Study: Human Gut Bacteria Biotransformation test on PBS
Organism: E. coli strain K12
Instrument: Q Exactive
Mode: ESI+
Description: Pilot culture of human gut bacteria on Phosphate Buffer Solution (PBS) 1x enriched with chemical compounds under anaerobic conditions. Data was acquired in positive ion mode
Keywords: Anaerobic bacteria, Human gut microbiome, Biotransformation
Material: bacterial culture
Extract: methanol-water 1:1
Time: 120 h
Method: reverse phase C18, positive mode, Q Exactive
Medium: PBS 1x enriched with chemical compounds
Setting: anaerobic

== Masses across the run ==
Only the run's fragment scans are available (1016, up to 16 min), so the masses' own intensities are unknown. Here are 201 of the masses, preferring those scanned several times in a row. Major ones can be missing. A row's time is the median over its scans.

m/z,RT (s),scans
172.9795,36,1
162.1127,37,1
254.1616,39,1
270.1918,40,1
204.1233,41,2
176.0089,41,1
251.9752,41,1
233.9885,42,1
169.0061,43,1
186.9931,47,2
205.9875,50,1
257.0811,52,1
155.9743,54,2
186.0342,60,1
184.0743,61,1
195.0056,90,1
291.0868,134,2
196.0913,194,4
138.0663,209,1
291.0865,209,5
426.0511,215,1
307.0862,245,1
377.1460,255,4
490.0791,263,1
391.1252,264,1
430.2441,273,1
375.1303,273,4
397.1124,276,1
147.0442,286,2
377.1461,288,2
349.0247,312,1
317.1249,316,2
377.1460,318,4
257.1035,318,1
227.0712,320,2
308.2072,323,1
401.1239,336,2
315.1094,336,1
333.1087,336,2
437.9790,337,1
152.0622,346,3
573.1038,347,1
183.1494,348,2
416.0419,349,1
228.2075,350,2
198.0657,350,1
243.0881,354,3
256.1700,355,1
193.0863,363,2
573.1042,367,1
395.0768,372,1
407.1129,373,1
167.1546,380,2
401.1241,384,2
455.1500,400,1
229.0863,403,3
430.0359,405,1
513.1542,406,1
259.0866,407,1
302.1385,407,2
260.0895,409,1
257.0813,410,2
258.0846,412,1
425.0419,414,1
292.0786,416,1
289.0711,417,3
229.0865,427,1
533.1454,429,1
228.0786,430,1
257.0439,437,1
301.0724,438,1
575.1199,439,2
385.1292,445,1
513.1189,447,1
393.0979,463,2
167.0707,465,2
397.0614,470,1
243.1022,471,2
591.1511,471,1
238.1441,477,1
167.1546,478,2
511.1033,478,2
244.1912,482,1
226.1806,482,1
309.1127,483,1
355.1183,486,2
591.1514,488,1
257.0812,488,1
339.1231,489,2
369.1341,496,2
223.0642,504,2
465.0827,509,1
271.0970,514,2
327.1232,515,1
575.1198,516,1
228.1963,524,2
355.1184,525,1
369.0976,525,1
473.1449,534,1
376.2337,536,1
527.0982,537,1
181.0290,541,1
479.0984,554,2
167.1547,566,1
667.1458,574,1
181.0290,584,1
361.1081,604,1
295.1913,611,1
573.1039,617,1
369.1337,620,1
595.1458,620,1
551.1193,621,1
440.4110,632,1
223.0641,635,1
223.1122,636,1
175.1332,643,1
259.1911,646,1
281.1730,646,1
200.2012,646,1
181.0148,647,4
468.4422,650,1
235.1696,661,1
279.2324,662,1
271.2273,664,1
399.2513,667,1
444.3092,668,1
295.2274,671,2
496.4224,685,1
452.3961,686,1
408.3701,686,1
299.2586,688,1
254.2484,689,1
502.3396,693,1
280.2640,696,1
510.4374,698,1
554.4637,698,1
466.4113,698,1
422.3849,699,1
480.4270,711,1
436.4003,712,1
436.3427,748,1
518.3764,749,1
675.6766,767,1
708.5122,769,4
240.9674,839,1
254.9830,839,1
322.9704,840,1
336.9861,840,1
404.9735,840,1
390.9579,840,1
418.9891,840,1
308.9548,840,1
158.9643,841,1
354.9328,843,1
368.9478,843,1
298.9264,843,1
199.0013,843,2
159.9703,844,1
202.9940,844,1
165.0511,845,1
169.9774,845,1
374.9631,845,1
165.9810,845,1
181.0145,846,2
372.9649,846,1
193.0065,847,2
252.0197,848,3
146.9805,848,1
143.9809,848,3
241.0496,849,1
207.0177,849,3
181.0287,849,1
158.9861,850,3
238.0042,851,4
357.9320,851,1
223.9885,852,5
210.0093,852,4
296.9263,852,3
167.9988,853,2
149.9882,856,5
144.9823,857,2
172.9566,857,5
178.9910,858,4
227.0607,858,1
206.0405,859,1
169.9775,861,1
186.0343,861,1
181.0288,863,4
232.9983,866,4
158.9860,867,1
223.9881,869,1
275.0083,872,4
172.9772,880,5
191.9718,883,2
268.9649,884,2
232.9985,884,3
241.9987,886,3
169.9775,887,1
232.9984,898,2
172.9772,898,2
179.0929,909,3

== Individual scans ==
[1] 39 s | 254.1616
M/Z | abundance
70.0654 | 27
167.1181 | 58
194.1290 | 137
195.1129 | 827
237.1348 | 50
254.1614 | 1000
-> Tentatively Verpacamide A, NC(N)=NCCCC1NC(=O)C2CCCN2C1=O or a related isomer (C11H19N5O2, [M+H]+). Confidence 0.60. Class: Carboxylic acids and derivatives.
Assigned peaks:
167.1181 C9H15N2O+
194.1290 C10H16N3O+
195.1129 C10H15N2O2+
237.1348 C11H17N4O2+
254.1614 C11H20N5O2+ precursor

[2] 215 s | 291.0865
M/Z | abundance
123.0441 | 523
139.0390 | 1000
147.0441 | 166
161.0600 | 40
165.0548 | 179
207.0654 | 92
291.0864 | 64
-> [M+H]+, C15H14O6, Oc1cc(O)c2c(c1)OC(c1ccc(O)c(O)c1)C(O)C2, epicatechin [level 2] The isomer 3`,4,4`,5,7-Pentahydroxyflavan (Oc1cc(O)c2c(c1)OC(c1ccc(O)c(O)c1)CC2O) fits about as well. Belongs to Phenylpropanoids and polyketides > Flavonoids.
Assigned peaks:
123.0441 C7H7O2+
139.0390 C7H7O3+
147.0441 C9H7O2+
161.0600 C10H9O2+
165.0548 C9H9O3+
207.0654 C11H11O4+
291.0864 C15H15O6+ precursor

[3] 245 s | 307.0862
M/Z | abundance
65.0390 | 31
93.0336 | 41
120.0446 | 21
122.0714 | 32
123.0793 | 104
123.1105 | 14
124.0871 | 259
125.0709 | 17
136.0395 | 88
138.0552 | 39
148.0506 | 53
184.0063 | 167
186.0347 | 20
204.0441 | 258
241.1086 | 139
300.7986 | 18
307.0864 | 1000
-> Likely Cc1cc(C)nc(NS(=O)(=O)c2ccc(NC=O)cc2)n1 (C13H14N4O3S, [M+H]+). Confidence 0.73. Class: Benzene and substituted derivatives.
Ranked candidates for C13H14N4O3S [M+H]+:
Cc1cc(C)nc(NS(=O)(=O)c2ccc(NC=O)cc2)n1: 0.73
something else: 0.27
Assigned peaks:
65.0390 C5H5+
93.0336 C6H5O+
120.0446 C7H6NO+
122.0714 C6H8N3+
123.0793 C6H9N3+•
124.0871 C6H10N3+
125.0709 C6H9N2O+
136.0395 C7H6NO2+
138.0552 C7H8NO2+
148.0506 C7H6N3O+
184.0063 C7H6NO3S+
204.0441 C6H10N3O3S+
241.1086 C13H13N4O+
307.0864 C13H15N4O3S+ precursor

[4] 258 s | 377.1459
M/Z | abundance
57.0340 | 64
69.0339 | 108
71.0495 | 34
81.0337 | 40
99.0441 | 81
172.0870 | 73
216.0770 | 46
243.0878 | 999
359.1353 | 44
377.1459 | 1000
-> Riboflavin, C17H20N4O6, [M+H]+, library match (level 2). SMILES Cc1cc2nc3c(=O)[nH]c(=O)nc-3n(CC(O)C(O)C(O)CO)c2cc1C. (Organoheterocyclic compounds / Pteridines and derivatives).
Assigned peaks:
57.0340 C3H5O+
69.0339 C4H5O+
71.0495 C4H7O+
81.0337 C5H5O+
99.0441 C5H7O2+
172.0870 C10H10N3+
216.0770 C11H10N3O2+
243.0878 C12H11N4O2+
359.1353 C17H19N4O5+
377.1459 C17H21N4O6+ precursor

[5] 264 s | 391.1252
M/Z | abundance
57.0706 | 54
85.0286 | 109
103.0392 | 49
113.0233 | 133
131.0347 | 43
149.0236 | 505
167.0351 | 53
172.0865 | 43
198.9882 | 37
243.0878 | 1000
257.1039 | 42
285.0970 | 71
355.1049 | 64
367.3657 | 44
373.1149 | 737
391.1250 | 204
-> [M+H]+ of C17H18N4O7; best candidate, uncertain: Cc1cc2nc3c(=O)[nH]c(=O)nc-3n(CC(O)C(O)C(O)C(=O)O)c2cc1C. Confidence 0.60. Class: Pteridines and derivatives.
Ranked candidates for C17H18N4O7 [M+H]+:
Cc1cc2nc3c(=O)[nH]c(=O)nc-3n(CC(O)C(O)C(O)C(=O)O)c2cc1C: 0.60
something else: 0.40
Assigned peaks:
57.0706 C4H9+
85.0286 C4H5O2+
103.0392 C4H7O3+
113.0233 C5H5O3+
149.0236 C8H5O3+
172.0865 C10H10N3+
243.0878 C12H11N4O2+
257.1039 C13H13N4O2+
285.0970 C13H17O7+
355.1049 C17H15N4O5+
373.1149 C17H17N4O6+
391.1250 C17H19N4O7+ precursor

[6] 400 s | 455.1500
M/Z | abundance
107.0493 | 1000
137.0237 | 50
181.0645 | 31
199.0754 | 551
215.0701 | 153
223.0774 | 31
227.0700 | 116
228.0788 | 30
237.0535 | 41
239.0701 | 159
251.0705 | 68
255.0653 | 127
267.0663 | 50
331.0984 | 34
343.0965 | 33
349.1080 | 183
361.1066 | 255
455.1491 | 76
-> Level 2: epsilon-viniferin | C28H22O6 | [M+H]+ | Oc1ccc(C=Cc2cc(O)cc3c2C(c2cc(O)cc(O)c2)C(c2ccc(O)cc2)O3)cc1. Class: Phenylpropanoids and polyketides > 2-arylbenzofuran flavonoids.
Assigned peaks:
107.0493 C7H7O+
137.0237 C7H5O3+
199.0754 C13H11O2+
215.0701 C13H11O3+
227.0700 C14H11O3+
239.0701 C15H11O3+
251.0705 C16H11O3+
255.0653 C15H11O4+
267.0663 C16H11O4+
343.0965 C22H15O4+
349.1080 C21H17O5+
361.1066 C22H17O5+
455.1491 C28H23O6+ precursor

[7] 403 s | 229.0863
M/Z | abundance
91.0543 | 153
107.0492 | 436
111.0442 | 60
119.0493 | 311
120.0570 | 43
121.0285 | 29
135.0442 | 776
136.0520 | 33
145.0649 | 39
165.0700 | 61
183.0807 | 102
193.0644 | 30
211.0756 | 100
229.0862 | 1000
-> Likely O=C1C=C(C=Cc2ccc(O)cc2)C=C(O)C1 (C14H12O3, [M+H]+). Confidence 0.75. Class: Stilbenes.
Ranked candidates for C14H12O3 [M+H]+:
O=C1C=C(C=Cc2ccc(O)cc2)C=C(O)C1: 0.75
something else: 0.25
Assigned peaks:
91.0543 C7H7+ benzyl/tropylium
107.0492 C7H7O+
111.0442 C6H7O2+
119.0493 C8H7O+
135.0442 C8H7O2+
145.0649 C10H9O+
165.0700 C13H9+
183.0807 C13H11O+
211.0756 C14H11O2+
229.0862 C14H13O3+ precursor

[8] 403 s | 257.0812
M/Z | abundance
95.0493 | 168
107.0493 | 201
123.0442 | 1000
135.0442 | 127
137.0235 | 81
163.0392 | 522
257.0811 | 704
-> Putatively Dihydrodaidzein (C15H12O4, [M+H]+): O=C1c2ccc(O)cc2OCC1c1ccc(O)cc1. (Isoflavonoids).
Assigned peaks:
95.0493 C6H7O+
107.0493 C7H7O+
123.0442 C7H7O2+
135.0442 C8H7O2+
137.0235 C7H5O3+
163.0392 C9H7O3+
257.0811 C15H13O4+ precursor

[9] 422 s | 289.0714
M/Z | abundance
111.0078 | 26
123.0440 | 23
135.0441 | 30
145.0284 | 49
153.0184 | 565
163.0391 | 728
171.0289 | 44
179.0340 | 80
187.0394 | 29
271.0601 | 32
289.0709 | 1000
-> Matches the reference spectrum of Eriodictyol. Formula C15H12O6, ion [M+H]+, structure c1(O)cc(C2CC(=O)c3c(O)cc(O)cc3O2)ccc1O. The spectrum does not separate it from O=C1c2cc(O)cc(O)c2OCC1c1ccc(O)c(O)c1. Class: Phenylpropanoids and polyketides > Flavonoids.
Assigned peaks:
111.0078 C5H3O3+
123.0440 C7H7O2+
135.0441 C8H7O2+
145.0284 C9H5O2+
153.0184 C7H5O4+
163.0391 C9H7O3+
171.0289 C7H7O5+
179.0340 C9H7O4+
187.0394 C11H7O3+
271.0601 C15H11O5+
289.0709 C15H13O6+ precursor

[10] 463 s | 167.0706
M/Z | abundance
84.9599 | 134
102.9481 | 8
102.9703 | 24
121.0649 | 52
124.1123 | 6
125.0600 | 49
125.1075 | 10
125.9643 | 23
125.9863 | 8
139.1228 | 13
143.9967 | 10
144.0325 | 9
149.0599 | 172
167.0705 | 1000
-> Likely Paeonol, COc1ccc(C(C)=O)c(O)c1 (C9H10O3, [M+H]+). Confidence 0.80. Class: Organooxygen compounds.
Ranked candidates for C9H10O3 [M+H]+:
Paeonol, COc1ccc(C(C)=O)c(O)c1: 0.80
2'-Hydroxy-5'-methoxyacetophenone, COc1ccc(O)c(C(C)=O)c1: 0.05
COc1cccc(O)c1C(C)=O: 0.03
something else: 0.12
Assigned peaks:
121.0649 C8H9O+
125.0600 C7H9O2+
149.0599 C9H9O2+
167.0705 C9H11O3+ precursor

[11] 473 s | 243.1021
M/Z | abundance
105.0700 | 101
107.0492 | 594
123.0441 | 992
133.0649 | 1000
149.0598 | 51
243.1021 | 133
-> Equol, C15H14O3, [M+H]+, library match (level 2). SMILES Oc1ccc(C2COc3cc(O)ccc3C2)cc1. Compound class: Isoflavonoids.
Assigned peaks:
105.0700 C8H9+
107.0492 C7H7O+ hydroxybenzyl
123.0441 C7H7O2+
133.0649 C9H9O+
149.0598 C9H9O2+
243.1021 C15H15O3+ precursor

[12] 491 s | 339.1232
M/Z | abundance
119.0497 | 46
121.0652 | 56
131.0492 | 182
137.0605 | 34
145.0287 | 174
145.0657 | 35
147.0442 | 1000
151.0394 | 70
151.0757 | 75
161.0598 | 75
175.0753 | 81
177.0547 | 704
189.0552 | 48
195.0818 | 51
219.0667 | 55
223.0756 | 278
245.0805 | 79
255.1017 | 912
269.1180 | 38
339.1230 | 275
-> [M+H]+ of Demethoxycurcumin (C20H18O5); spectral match. COc1cc(C=CC(=O)CC(=O)C=Cc2ccc(O)cc2)ccc1O. Class: Diarylheptanoids.
Assigned peaks:
119.0497 C8H7O+
121.0652 C8H9O+
131.0492 C9H7O+
137.0605 C8H9O2+
145.0287 C9H5O2+
145.0657 C10H9O+
147.0442 C9H7O2+ coumaroyl acylium
151.0394 C8H7O3+
151.0757 C9H11O2+
161.0598 C10H9O2+
175.0753 C11H11O2+
177.0547 C10H9O3+ feruloyl acylium
189.0552 C11H9O3+
223.0756 C15H11O2+
255.1017 C16H15O3+
269.1180 C17H17O3+
339.1230 C20H19O5+ precursor

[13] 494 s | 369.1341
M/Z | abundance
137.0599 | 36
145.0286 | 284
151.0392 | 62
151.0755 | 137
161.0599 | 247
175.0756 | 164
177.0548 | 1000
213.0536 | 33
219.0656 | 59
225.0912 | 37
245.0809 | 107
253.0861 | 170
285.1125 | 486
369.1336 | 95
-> curcumin, C21H20O6, [M+H]+, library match (level 2). SMILES COc1cc(C=CC(=O)CC(=O)C=Cc2ccc(O)c(OC)c2)ccc1O Ambiguous: COc1ccc(C=CC(=O)CC(=O)C=Cc2cccc(O)c2OC)cc1O fits too. (Phenylpropanoids and polyketides > Diarylheptanoids).
Assigned peaks:
137.0599 C8H9O2+
145.0286 C9H5O2+
151.0392 C8H7O3+
151.0755 C9H11O2+
161.0599 C10H9O2+
175.0756 C11H11O2+
177.0548 C10H9O3+
219.0656 C12H11O4+
225.0912 C15H13O2+
245.0809 C14H13O4+
253.0861 C16H13O3+
285.1125 C17H17O4+
369.1336 C21H21O6+ precursor

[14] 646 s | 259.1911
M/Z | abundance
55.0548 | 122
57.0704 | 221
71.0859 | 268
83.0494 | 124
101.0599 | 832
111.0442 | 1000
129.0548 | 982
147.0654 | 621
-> Likely Mono(2-ethylhexyl) adipate, CCCCC(CC)COC(=O)CCCCC(=O)O or a close isomer (C14H26O4, [M+H]+). Confidence 0.83. Class: Fatty Acyls.
Ranked candidates for C14H26O4 [M+H]+:
Mono(2-ethylhexyl) adipate, CCCCC(CC)COC(=O)CCCCC(=O)O: 0.40
Diisobutyl adipate, CC(C)COC(=O)CCCCC(=O)OCC(C)C: 0.04
something else: 0.56
Assigned peaks:
55.0548 C4H7+
57.0704 C4H9+
71.0859 C5H11+
83.0494 C5H7O+
101.0599 C5H9O2+
111.0442 C6H7O2+
129.0548 C6H9O3+
147.0654 C6H11O4+

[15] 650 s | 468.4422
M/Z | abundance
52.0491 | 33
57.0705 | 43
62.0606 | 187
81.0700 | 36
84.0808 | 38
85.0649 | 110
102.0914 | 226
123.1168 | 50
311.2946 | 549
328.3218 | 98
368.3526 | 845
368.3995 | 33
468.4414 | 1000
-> Likely CCCCCCCCCCCCCCCCCC(=O)OCCN1C(C)(C)CC(O)CC1(C)C or a close isomer (C29H57NO3, [M+H]+). Confidence 0.72. Class: Fatty Acyls.
Assigned peaks:
57.0705 C4H9+
62.0606 C2H8NO+
81.0700 C6H9+
84.0808 C5H10N+
85.0649 C5H9O+
102.0914 C5H12NO+
123.1168 C9H15+
311.2946 C20H39O2+
328.3218 C20H42NO2+
368.3526 C23H46NO2+
468.4414 C29H58NO3+ precursor

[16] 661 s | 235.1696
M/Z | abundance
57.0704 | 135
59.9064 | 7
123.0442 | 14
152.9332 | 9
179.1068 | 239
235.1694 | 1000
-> Likely 3,5-Ditert-butyl-4-hydroxybenzaldehyde, CC(C)(C)c1cc(C=O)cc(C(C)(C)C)c1O (C15H22O2, [M+H]+). Confidence 0.88.
Ranked candidates for C15H22O2 [M+H]+:
3,5-Ditert-butyl-4-hydroxybenzaldehyde, CC(C)(C)c1cc(C=O)cc(C(C)(C)C)c1O: 0.88
3,5-Di-tert-butylsalicylaldehyde, CC(C)(C)c1cc(C=O)c(O)c(C(C)(C)C)c1: 0.06
something else: 0.06
Assigned peaks:
57.0704 C4H9+
123.0442 C7H7O2+
179.1068 C11H15O2+
235.1694 C15H23O2+ precursor

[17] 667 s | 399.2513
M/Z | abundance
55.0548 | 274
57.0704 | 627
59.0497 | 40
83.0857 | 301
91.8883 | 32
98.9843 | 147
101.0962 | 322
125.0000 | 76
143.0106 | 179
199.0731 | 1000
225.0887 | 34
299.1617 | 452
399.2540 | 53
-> [M+H]+ of C18H39O7P: Tri(butoxyethyl)phosphate, CCCCOCCOP(=O)(OCCOCCCC)OCCOCCCC. Confidence 0.97. Class: Organic phosphoric acids and derivatives.
Ranked candidates for C18H39O7P [M+H]+:
Tri(butoxyethyl)phosphate, CCCCOCCOP(=O)(OCCOCCCC)OCCOCCCC: 0.97
something else: 0.03
Assigned peaks:
55.0548 C4H7+
57.0704 C4H9+
59.0497 C3H7O+
83.0857 C6H11+
98.9843 H4O4P+
101.0962 C6H13O+
125.0000 C2H6O4P+
143.0106 C2H8O5P+
199.0731 C6H16O5P+
299.1617 C12H28O6P+
399.2540 C18H40O7P+ precursor

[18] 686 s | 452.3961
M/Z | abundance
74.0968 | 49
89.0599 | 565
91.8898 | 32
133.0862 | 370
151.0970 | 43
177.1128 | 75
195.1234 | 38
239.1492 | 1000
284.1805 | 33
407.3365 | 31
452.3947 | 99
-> Likely CCCCCCCCCCCCCCOCCOCCOCCOCCOCCO or a close isomer (C24H50O6, [M+NH4]+). Confidence 0.74. Class: Organooxygen compounds.
Assigned peaks:
151.0970 C6H15O4+
239.1492 C10H23O6+
452.3947 C24H54NO6+ precursor

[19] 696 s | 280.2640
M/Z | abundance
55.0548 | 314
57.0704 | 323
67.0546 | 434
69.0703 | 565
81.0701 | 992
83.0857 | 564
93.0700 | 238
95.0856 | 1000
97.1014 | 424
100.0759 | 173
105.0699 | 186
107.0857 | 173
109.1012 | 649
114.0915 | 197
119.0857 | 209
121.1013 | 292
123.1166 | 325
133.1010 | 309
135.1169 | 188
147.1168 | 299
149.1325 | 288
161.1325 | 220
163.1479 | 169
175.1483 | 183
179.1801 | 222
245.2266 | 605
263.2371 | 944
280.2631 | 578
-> Tentatively the lipid FA 18:2 amide (C18H33NO, [M+H]+). Confidence 0.66.
Assigned peaks:
55.0548 C4H7+
57.0704 C4H9+
67.0546 C5H7+
69.0703 C5H9+
81.0701 C6H9+
83.0857 C6H11+
93.0700 C7H9+
95.0856 C7H11+
97.1014 C7H13+
100.0759 C5H10NO+
105.0699 C8H9+
107.0857 C8H11+
109.1012 C8H13+
114.0915 C6H12NO+
119.0857 C9H11+
121.1013 C9H13+
123.1166 C9H15+
133.1010 C10H13+
135.1169 C10H15+
147.1168 C11H15+
149.1325 C11H17+
163.1479 C12H19+
179.1801 C13H23+
245.2266 C18H29+
263.2371 C18H31O+
280.2631 C18H34NO+ precursor

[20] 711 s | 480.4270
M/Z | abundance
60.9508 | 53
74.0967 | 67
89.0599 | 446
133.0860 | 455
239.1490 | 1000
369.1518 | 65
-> Tentatively 2-[2-[2-[2-(2-hexadecoxyethoxy)ethoxy]ethoxy]ethoxy]ethanol, CCCCCCCCCCCCCCCCOCCOCCOCCOCCOCCO or a related isomer (C26H54O6, [M+NH4]+). Confidence 0.55. Class: Organooxygen compounds.
Assigned peaks:
239.1490 C10H23O6+

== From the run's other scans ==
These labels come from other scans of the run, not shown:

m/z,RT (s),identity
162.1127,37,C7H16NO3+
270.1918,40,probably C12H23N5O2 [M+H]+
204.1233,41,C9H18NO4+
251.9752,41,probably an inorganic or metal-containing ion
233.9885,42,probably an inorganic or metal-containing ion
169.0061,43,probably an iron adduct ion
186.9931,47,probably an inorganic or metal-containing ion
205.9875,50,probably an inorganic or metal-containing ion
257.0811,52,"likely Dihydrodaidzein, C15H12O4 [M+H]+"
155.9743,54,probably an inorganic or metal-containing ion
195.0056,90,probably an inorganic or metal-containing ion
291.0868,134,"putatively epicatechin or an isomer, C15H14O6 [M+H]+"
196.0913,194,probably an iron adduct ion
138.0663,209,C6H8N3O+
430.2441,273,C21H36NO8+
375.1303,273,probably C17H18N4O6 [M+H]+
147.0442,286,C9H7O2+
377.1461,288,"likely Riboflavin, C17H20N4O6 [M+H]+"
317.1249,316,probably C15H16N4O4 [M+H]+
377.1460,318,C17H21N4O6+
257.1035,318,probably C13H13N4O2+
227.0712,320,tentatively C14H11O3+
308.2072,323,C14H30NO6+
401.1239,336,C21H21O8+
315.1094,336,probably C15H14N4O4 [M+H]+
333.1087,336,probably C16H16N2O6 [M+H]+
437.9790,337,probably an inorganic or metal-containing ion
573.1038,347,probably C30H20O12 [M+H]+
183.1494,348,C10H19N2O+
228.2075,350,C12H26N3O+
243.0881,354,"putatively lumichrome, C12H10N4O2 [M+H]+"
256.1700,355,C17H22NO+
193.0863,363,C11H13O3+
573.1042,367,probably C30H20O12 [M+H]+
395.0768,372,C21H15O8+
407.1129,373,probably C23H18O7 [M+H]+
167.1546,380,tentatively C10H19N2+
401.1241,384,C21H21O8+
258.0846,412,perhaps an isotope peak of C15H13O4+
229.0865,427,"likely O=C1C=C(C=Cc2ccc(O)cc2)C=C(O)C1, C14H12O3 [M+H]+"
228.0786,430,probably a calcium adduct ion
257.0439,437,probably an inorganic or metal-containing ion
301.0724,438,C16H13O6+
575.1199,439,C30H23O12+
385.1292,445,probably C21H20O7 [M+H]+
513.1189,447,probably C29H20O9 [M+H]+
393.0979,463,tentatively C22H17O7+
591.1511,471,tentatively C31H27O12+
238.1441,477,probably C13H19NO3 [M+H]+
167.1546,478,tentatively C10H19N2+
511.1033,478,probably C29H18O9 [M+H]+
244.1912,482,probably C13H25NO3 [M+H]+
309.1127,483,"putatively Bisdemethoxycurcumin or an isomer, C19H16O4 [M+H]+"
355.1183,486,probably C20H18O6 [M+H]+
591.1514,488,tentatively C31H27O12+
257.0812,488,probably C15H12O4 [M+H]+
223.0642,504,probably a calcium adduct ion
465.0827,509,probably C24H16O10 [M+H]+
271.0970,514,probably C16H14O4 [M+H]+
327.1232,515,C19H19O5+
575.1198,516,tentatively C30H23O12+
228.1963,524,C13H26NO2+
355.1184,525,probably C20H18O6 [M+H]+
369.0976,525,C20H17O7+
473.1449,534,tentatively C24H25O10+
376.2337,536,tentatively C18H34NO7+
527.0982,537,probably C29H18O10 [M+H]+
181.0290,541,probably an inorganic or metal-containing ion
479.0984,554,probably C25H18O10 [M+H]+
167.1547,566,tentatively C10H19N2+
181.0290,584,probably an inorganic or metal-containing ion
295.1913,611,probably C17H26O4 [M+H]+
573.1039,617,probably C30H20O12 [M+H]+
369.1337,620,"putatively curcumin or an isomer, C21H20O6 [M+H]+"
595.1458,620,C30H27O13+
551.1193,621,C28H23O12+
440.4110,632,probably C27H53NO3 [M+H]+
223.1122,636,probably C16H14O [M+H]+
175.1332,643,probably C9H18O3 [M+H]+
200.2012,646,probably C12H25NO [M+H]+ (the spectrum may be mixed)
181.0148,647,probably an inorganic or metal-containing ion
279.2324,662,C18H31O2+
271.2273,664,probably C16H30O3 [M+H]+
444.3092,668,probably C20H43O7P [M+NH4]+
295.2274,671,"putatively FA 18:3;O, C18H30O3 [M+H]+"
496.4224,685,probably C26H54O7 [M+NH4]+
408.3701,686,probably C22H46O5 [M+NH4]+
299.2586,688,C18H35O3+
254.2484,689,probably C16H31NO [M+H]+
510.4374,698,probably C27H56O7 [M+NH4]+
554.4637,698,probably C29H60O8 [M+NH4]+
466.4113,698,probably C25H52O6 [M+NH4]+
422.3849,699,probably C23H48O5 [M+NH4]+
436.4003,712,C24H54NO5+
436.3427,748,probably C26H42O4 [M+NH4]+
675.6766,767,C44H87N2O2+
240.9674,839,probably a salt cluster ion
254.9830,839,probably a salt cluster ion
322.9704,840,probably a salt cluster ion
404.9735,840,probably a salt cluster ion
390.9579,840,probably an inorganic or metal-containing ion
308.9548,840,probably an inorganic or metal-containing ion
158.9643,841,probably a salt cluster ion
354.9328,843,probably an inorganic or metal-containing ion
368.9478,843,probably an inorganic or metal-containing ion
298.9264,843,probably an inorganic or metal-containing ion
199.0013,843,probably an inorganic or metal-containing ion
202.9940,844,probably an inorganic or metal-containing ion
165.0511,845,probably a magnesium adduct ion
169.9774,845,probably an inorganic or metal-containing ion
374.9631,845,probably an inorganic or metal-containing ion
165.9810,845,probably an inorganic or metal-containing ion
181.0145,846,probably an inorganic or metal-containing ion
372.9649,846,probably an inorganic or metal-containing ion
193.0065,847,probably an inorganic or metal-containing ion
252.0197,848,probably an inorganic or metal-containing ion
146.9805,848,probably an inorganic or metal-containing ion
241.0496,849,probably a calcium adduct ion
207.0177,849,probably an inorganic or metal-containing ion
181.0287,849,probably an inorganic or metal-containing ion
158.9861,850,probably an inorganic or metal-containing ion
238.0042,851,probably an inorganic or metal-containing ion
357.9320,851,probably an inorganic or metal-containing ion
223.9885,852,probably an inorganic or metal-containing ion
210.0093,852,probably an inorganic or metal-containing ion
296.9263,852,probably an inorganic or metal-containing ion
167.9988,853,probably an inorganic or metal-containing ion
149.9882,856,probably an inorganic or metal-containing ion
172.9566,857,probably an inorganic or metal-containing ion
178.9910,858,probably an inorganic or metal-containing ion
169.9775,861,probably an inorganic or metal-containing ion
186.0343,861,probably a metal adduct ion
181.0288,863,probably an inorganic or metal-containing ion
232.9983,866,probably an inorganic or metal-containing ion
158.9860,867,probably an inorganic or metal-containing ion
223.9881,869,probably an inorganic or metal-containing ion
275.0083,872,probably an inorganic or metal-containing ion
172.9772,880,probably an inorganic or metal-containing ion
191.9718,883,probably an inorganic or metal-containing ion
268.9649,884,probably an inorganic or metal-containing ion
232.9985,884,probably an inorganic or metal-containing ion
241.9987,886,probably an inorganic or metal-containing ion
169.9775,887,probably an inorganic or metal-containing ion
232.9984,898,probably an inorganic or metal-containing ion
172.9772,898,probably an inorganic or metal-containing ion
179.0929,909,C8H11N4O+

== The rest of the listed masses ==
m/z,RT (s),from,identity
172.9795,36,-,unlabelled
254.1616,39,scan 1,"tentatively Verpacamide A or an isomer, C11H19N5O2 [M+H]+"
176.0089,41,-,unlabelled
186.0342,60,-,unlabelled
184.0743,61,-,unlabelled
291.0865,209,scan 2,"putatively epicatechin or an isomer, C15H14O6 [M+H]+"
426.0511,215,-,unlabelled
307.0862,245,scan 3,"likely Cc1cc(C)nc(NS(=O)(=O)c2ccc(NC=O)cc2)n1, C13H14N4O3S [M+H]+"
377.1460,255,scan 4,"putatively Riboflavin, C17H20N4O6 [M+H]+"
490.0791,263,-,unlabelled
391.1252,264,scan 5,"tentatively Cc1cc2nc3c(=O)[nH]c(=O)nc-3n(CC(O)C(O)C(O)C(=O)O)c2cc1C, C17H18N4O7 [M+H]+"
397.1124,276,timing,probably [M+Na]+ of the molecule that gives 375.1303 (C17H18N4O6)
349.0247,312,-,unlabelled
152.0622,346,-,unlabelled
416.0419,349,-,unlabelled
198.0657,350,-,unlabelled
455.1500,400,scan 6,"putatively epsilon-viniferin, C28H22O6 [M+H]+"
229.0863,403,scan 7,"likely O=C1C=C(C=Cc2ccc(O)cc2)C=C(O)C1, C14H12O3 [M+H]+"
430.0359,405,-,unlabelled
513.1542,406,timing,probably [2M+H]+ of the molecule that gives 257.0813 (putatively Dihydrodaidzein)
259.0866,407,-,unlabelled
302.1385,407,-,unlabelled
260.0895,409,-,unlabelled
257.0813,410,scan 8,"putatively Dihydrodaidzein, C15H12O4 [M+H]+"
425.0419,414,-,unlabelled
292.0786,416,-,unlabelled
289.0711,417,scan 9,"putatively Eriodictyol or an isomer, C15H12O6 [M+H]+"
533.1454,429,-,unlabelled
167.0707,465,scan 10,"likely Paeonol, C9H10O3 [M+H]+"
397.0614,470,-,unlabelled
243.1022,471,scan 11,"putatively Equol, C15H14O3 [M+H]+"
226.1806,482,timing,probably [M+H-H2O]+ of the molecule that gives 244.1912 (C13H25NO3)
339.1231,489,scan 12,"putatively Demethoxycurcumin, C20H18O5 [M+H]+"
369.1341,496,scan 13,"putatively curcumin or an isomer, C21H20O6 [M+H]+"
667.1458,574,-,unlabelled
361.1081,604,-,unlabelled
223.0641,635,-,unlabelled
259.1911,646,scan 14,"likely Mono(2-ethylhexyl) adipate or an isomer, C14H26O4 [M+H]+, usually a lab contaminant"
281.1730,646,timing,"probably [M+Na]+ of the molecule that gives 259.1911 (likely Mono(2-ethylhexyl) adipate or an isomer), usually a lab contaminant"
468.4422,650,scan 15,"likely CCCCCCCCCCCCCCCCCC(=O)OCCN1C(C)(C)CC(O)CC1(C)C or an isomer, C29H57NO3 [M+H]+, usually a lab contaminant"
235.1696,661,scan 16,"likely 3,5-Ditert-butyl-4-hydroxybenzaldehyde, C15H22O2 [M+H]+, usually a lab contaminant"
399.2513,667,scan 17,"Tri(butoxyethyl)phosphate, C18H39O7P [M+H]+, usually a lab contaminant"
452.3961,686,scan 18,"likely CCCCCCCCCCCCCCOCCOCCOCCOCCOCCO or an isomer, C24H50O6 [M+NH4]+, usually a lab contaminant"
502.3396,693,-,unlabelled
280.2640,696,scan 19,"tentatively FA 18:2 amide, C18H33NO [M+H]+"
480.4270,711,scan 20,"tentatively 2-[2-[2-[2-(2-hexadecoxyethoxy)ethoxy]ethoxy]ethoxy]ethanol or an isomer, C26H54O6 [M+NH4]+, usually a lab contaminant"
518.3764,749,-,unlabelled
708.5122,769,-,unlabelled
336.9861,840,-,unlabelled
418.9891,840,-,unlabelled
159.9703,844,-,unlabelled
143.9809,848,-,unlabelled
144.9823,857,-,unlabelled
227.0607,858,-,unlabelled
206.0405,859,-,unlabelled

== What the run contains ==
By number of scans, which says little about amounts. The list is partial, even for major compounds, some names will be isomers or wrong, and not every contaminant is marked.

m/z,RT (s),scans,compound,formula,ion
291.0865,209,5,putatively epicatechin or an isomer,C15H14O6,[M+H]+
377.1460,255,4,putatively Riboflavin,C17H20N4O6,[M+H]+
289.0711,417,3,putatively Eriodictyol or an isomer,C15H12O6,[M+H]+
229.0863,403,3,likely O=C1C=C(C=Cc2ccc(O)cc2)C=C(O)C1,C14H12O3,[M+H]+
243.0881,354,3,putatively lumichrome,C12H10N4O2,[M+H]+
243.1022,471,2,putatively Equol,C15H14O3,[M+H]+
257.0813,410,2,putatively Dihydrodaidzein,C15H12O4,[M+H]+
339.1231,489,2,putatively Demethoxycurcumin,C20H18O5,[M+H]+
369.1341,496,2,putatively curcumin or an isomer,C21H20O6,[M+H]+
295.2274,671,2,putatively FA 18:3;O,C18H30O3,[M+H]+
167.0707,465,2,likely Paeonol,C9H10O3,[M+H]+
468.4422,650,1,"likely CCCCCCCCCCCCCCCCCC(=O)OCCN1C(C)(C)CC(O)CC1(C)C or an isomer, usually a lab contaminant",C29H57NO3,[M+H]+
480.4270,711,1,"tentatively 2-[2-[2-[2-(2-hexadecoxyethoxy)ethoxy]ethoxy]ethoxy]ethanol or an isomer, usually a lab contaminant",C26H54O6,[M+NH4]+
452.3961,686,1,"likely CCCCCCCCCCCCCCOCCOCCOCCOCCOCCO or an isomer, usually a lab contaminant",C24H50O6,[M+NH4]+
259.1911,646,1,"likely Mono(2-ethylhexyl) adipate or an isomer, usually a lab contaminant",C14H26O4,[M+H]+
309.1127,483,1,putatively Bisdemethoxycurcumin or an isomer,C19H16O4,[M+H]+
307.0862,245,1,likely Cc1cc(C)nc(NS(=O)(=O)c2ccc(NC=O)cc2)n1,C13H14N4O3S,[M+H]+
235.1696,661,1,"likely 3,5-Ditert-butyl-4-hydroxybenzaldehyde, usually a lab contaminant",C15H22O2,[M+H]+
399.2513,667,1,"Tri(butoxyethyl)phosphate, usually a lab contaminant",C18H39O7P,[M+H]+
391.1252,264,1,tentatively Cc1cc2nc3c(=O)[nH]c(=O)nc-3n(CC(O)C(O)C(O)C(=O)O)c2cc1C,C17H18N4O7,[M+H]+
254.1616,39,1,tentatively Verpacamide A or an isomer,C11H19N5O2,[M+H]+
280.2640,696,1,tentatively FA 18:2 amide,C18H33NO,[M+H]+
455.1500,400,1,putatively epsilon-viniferin,C28H22O6,[M+H]+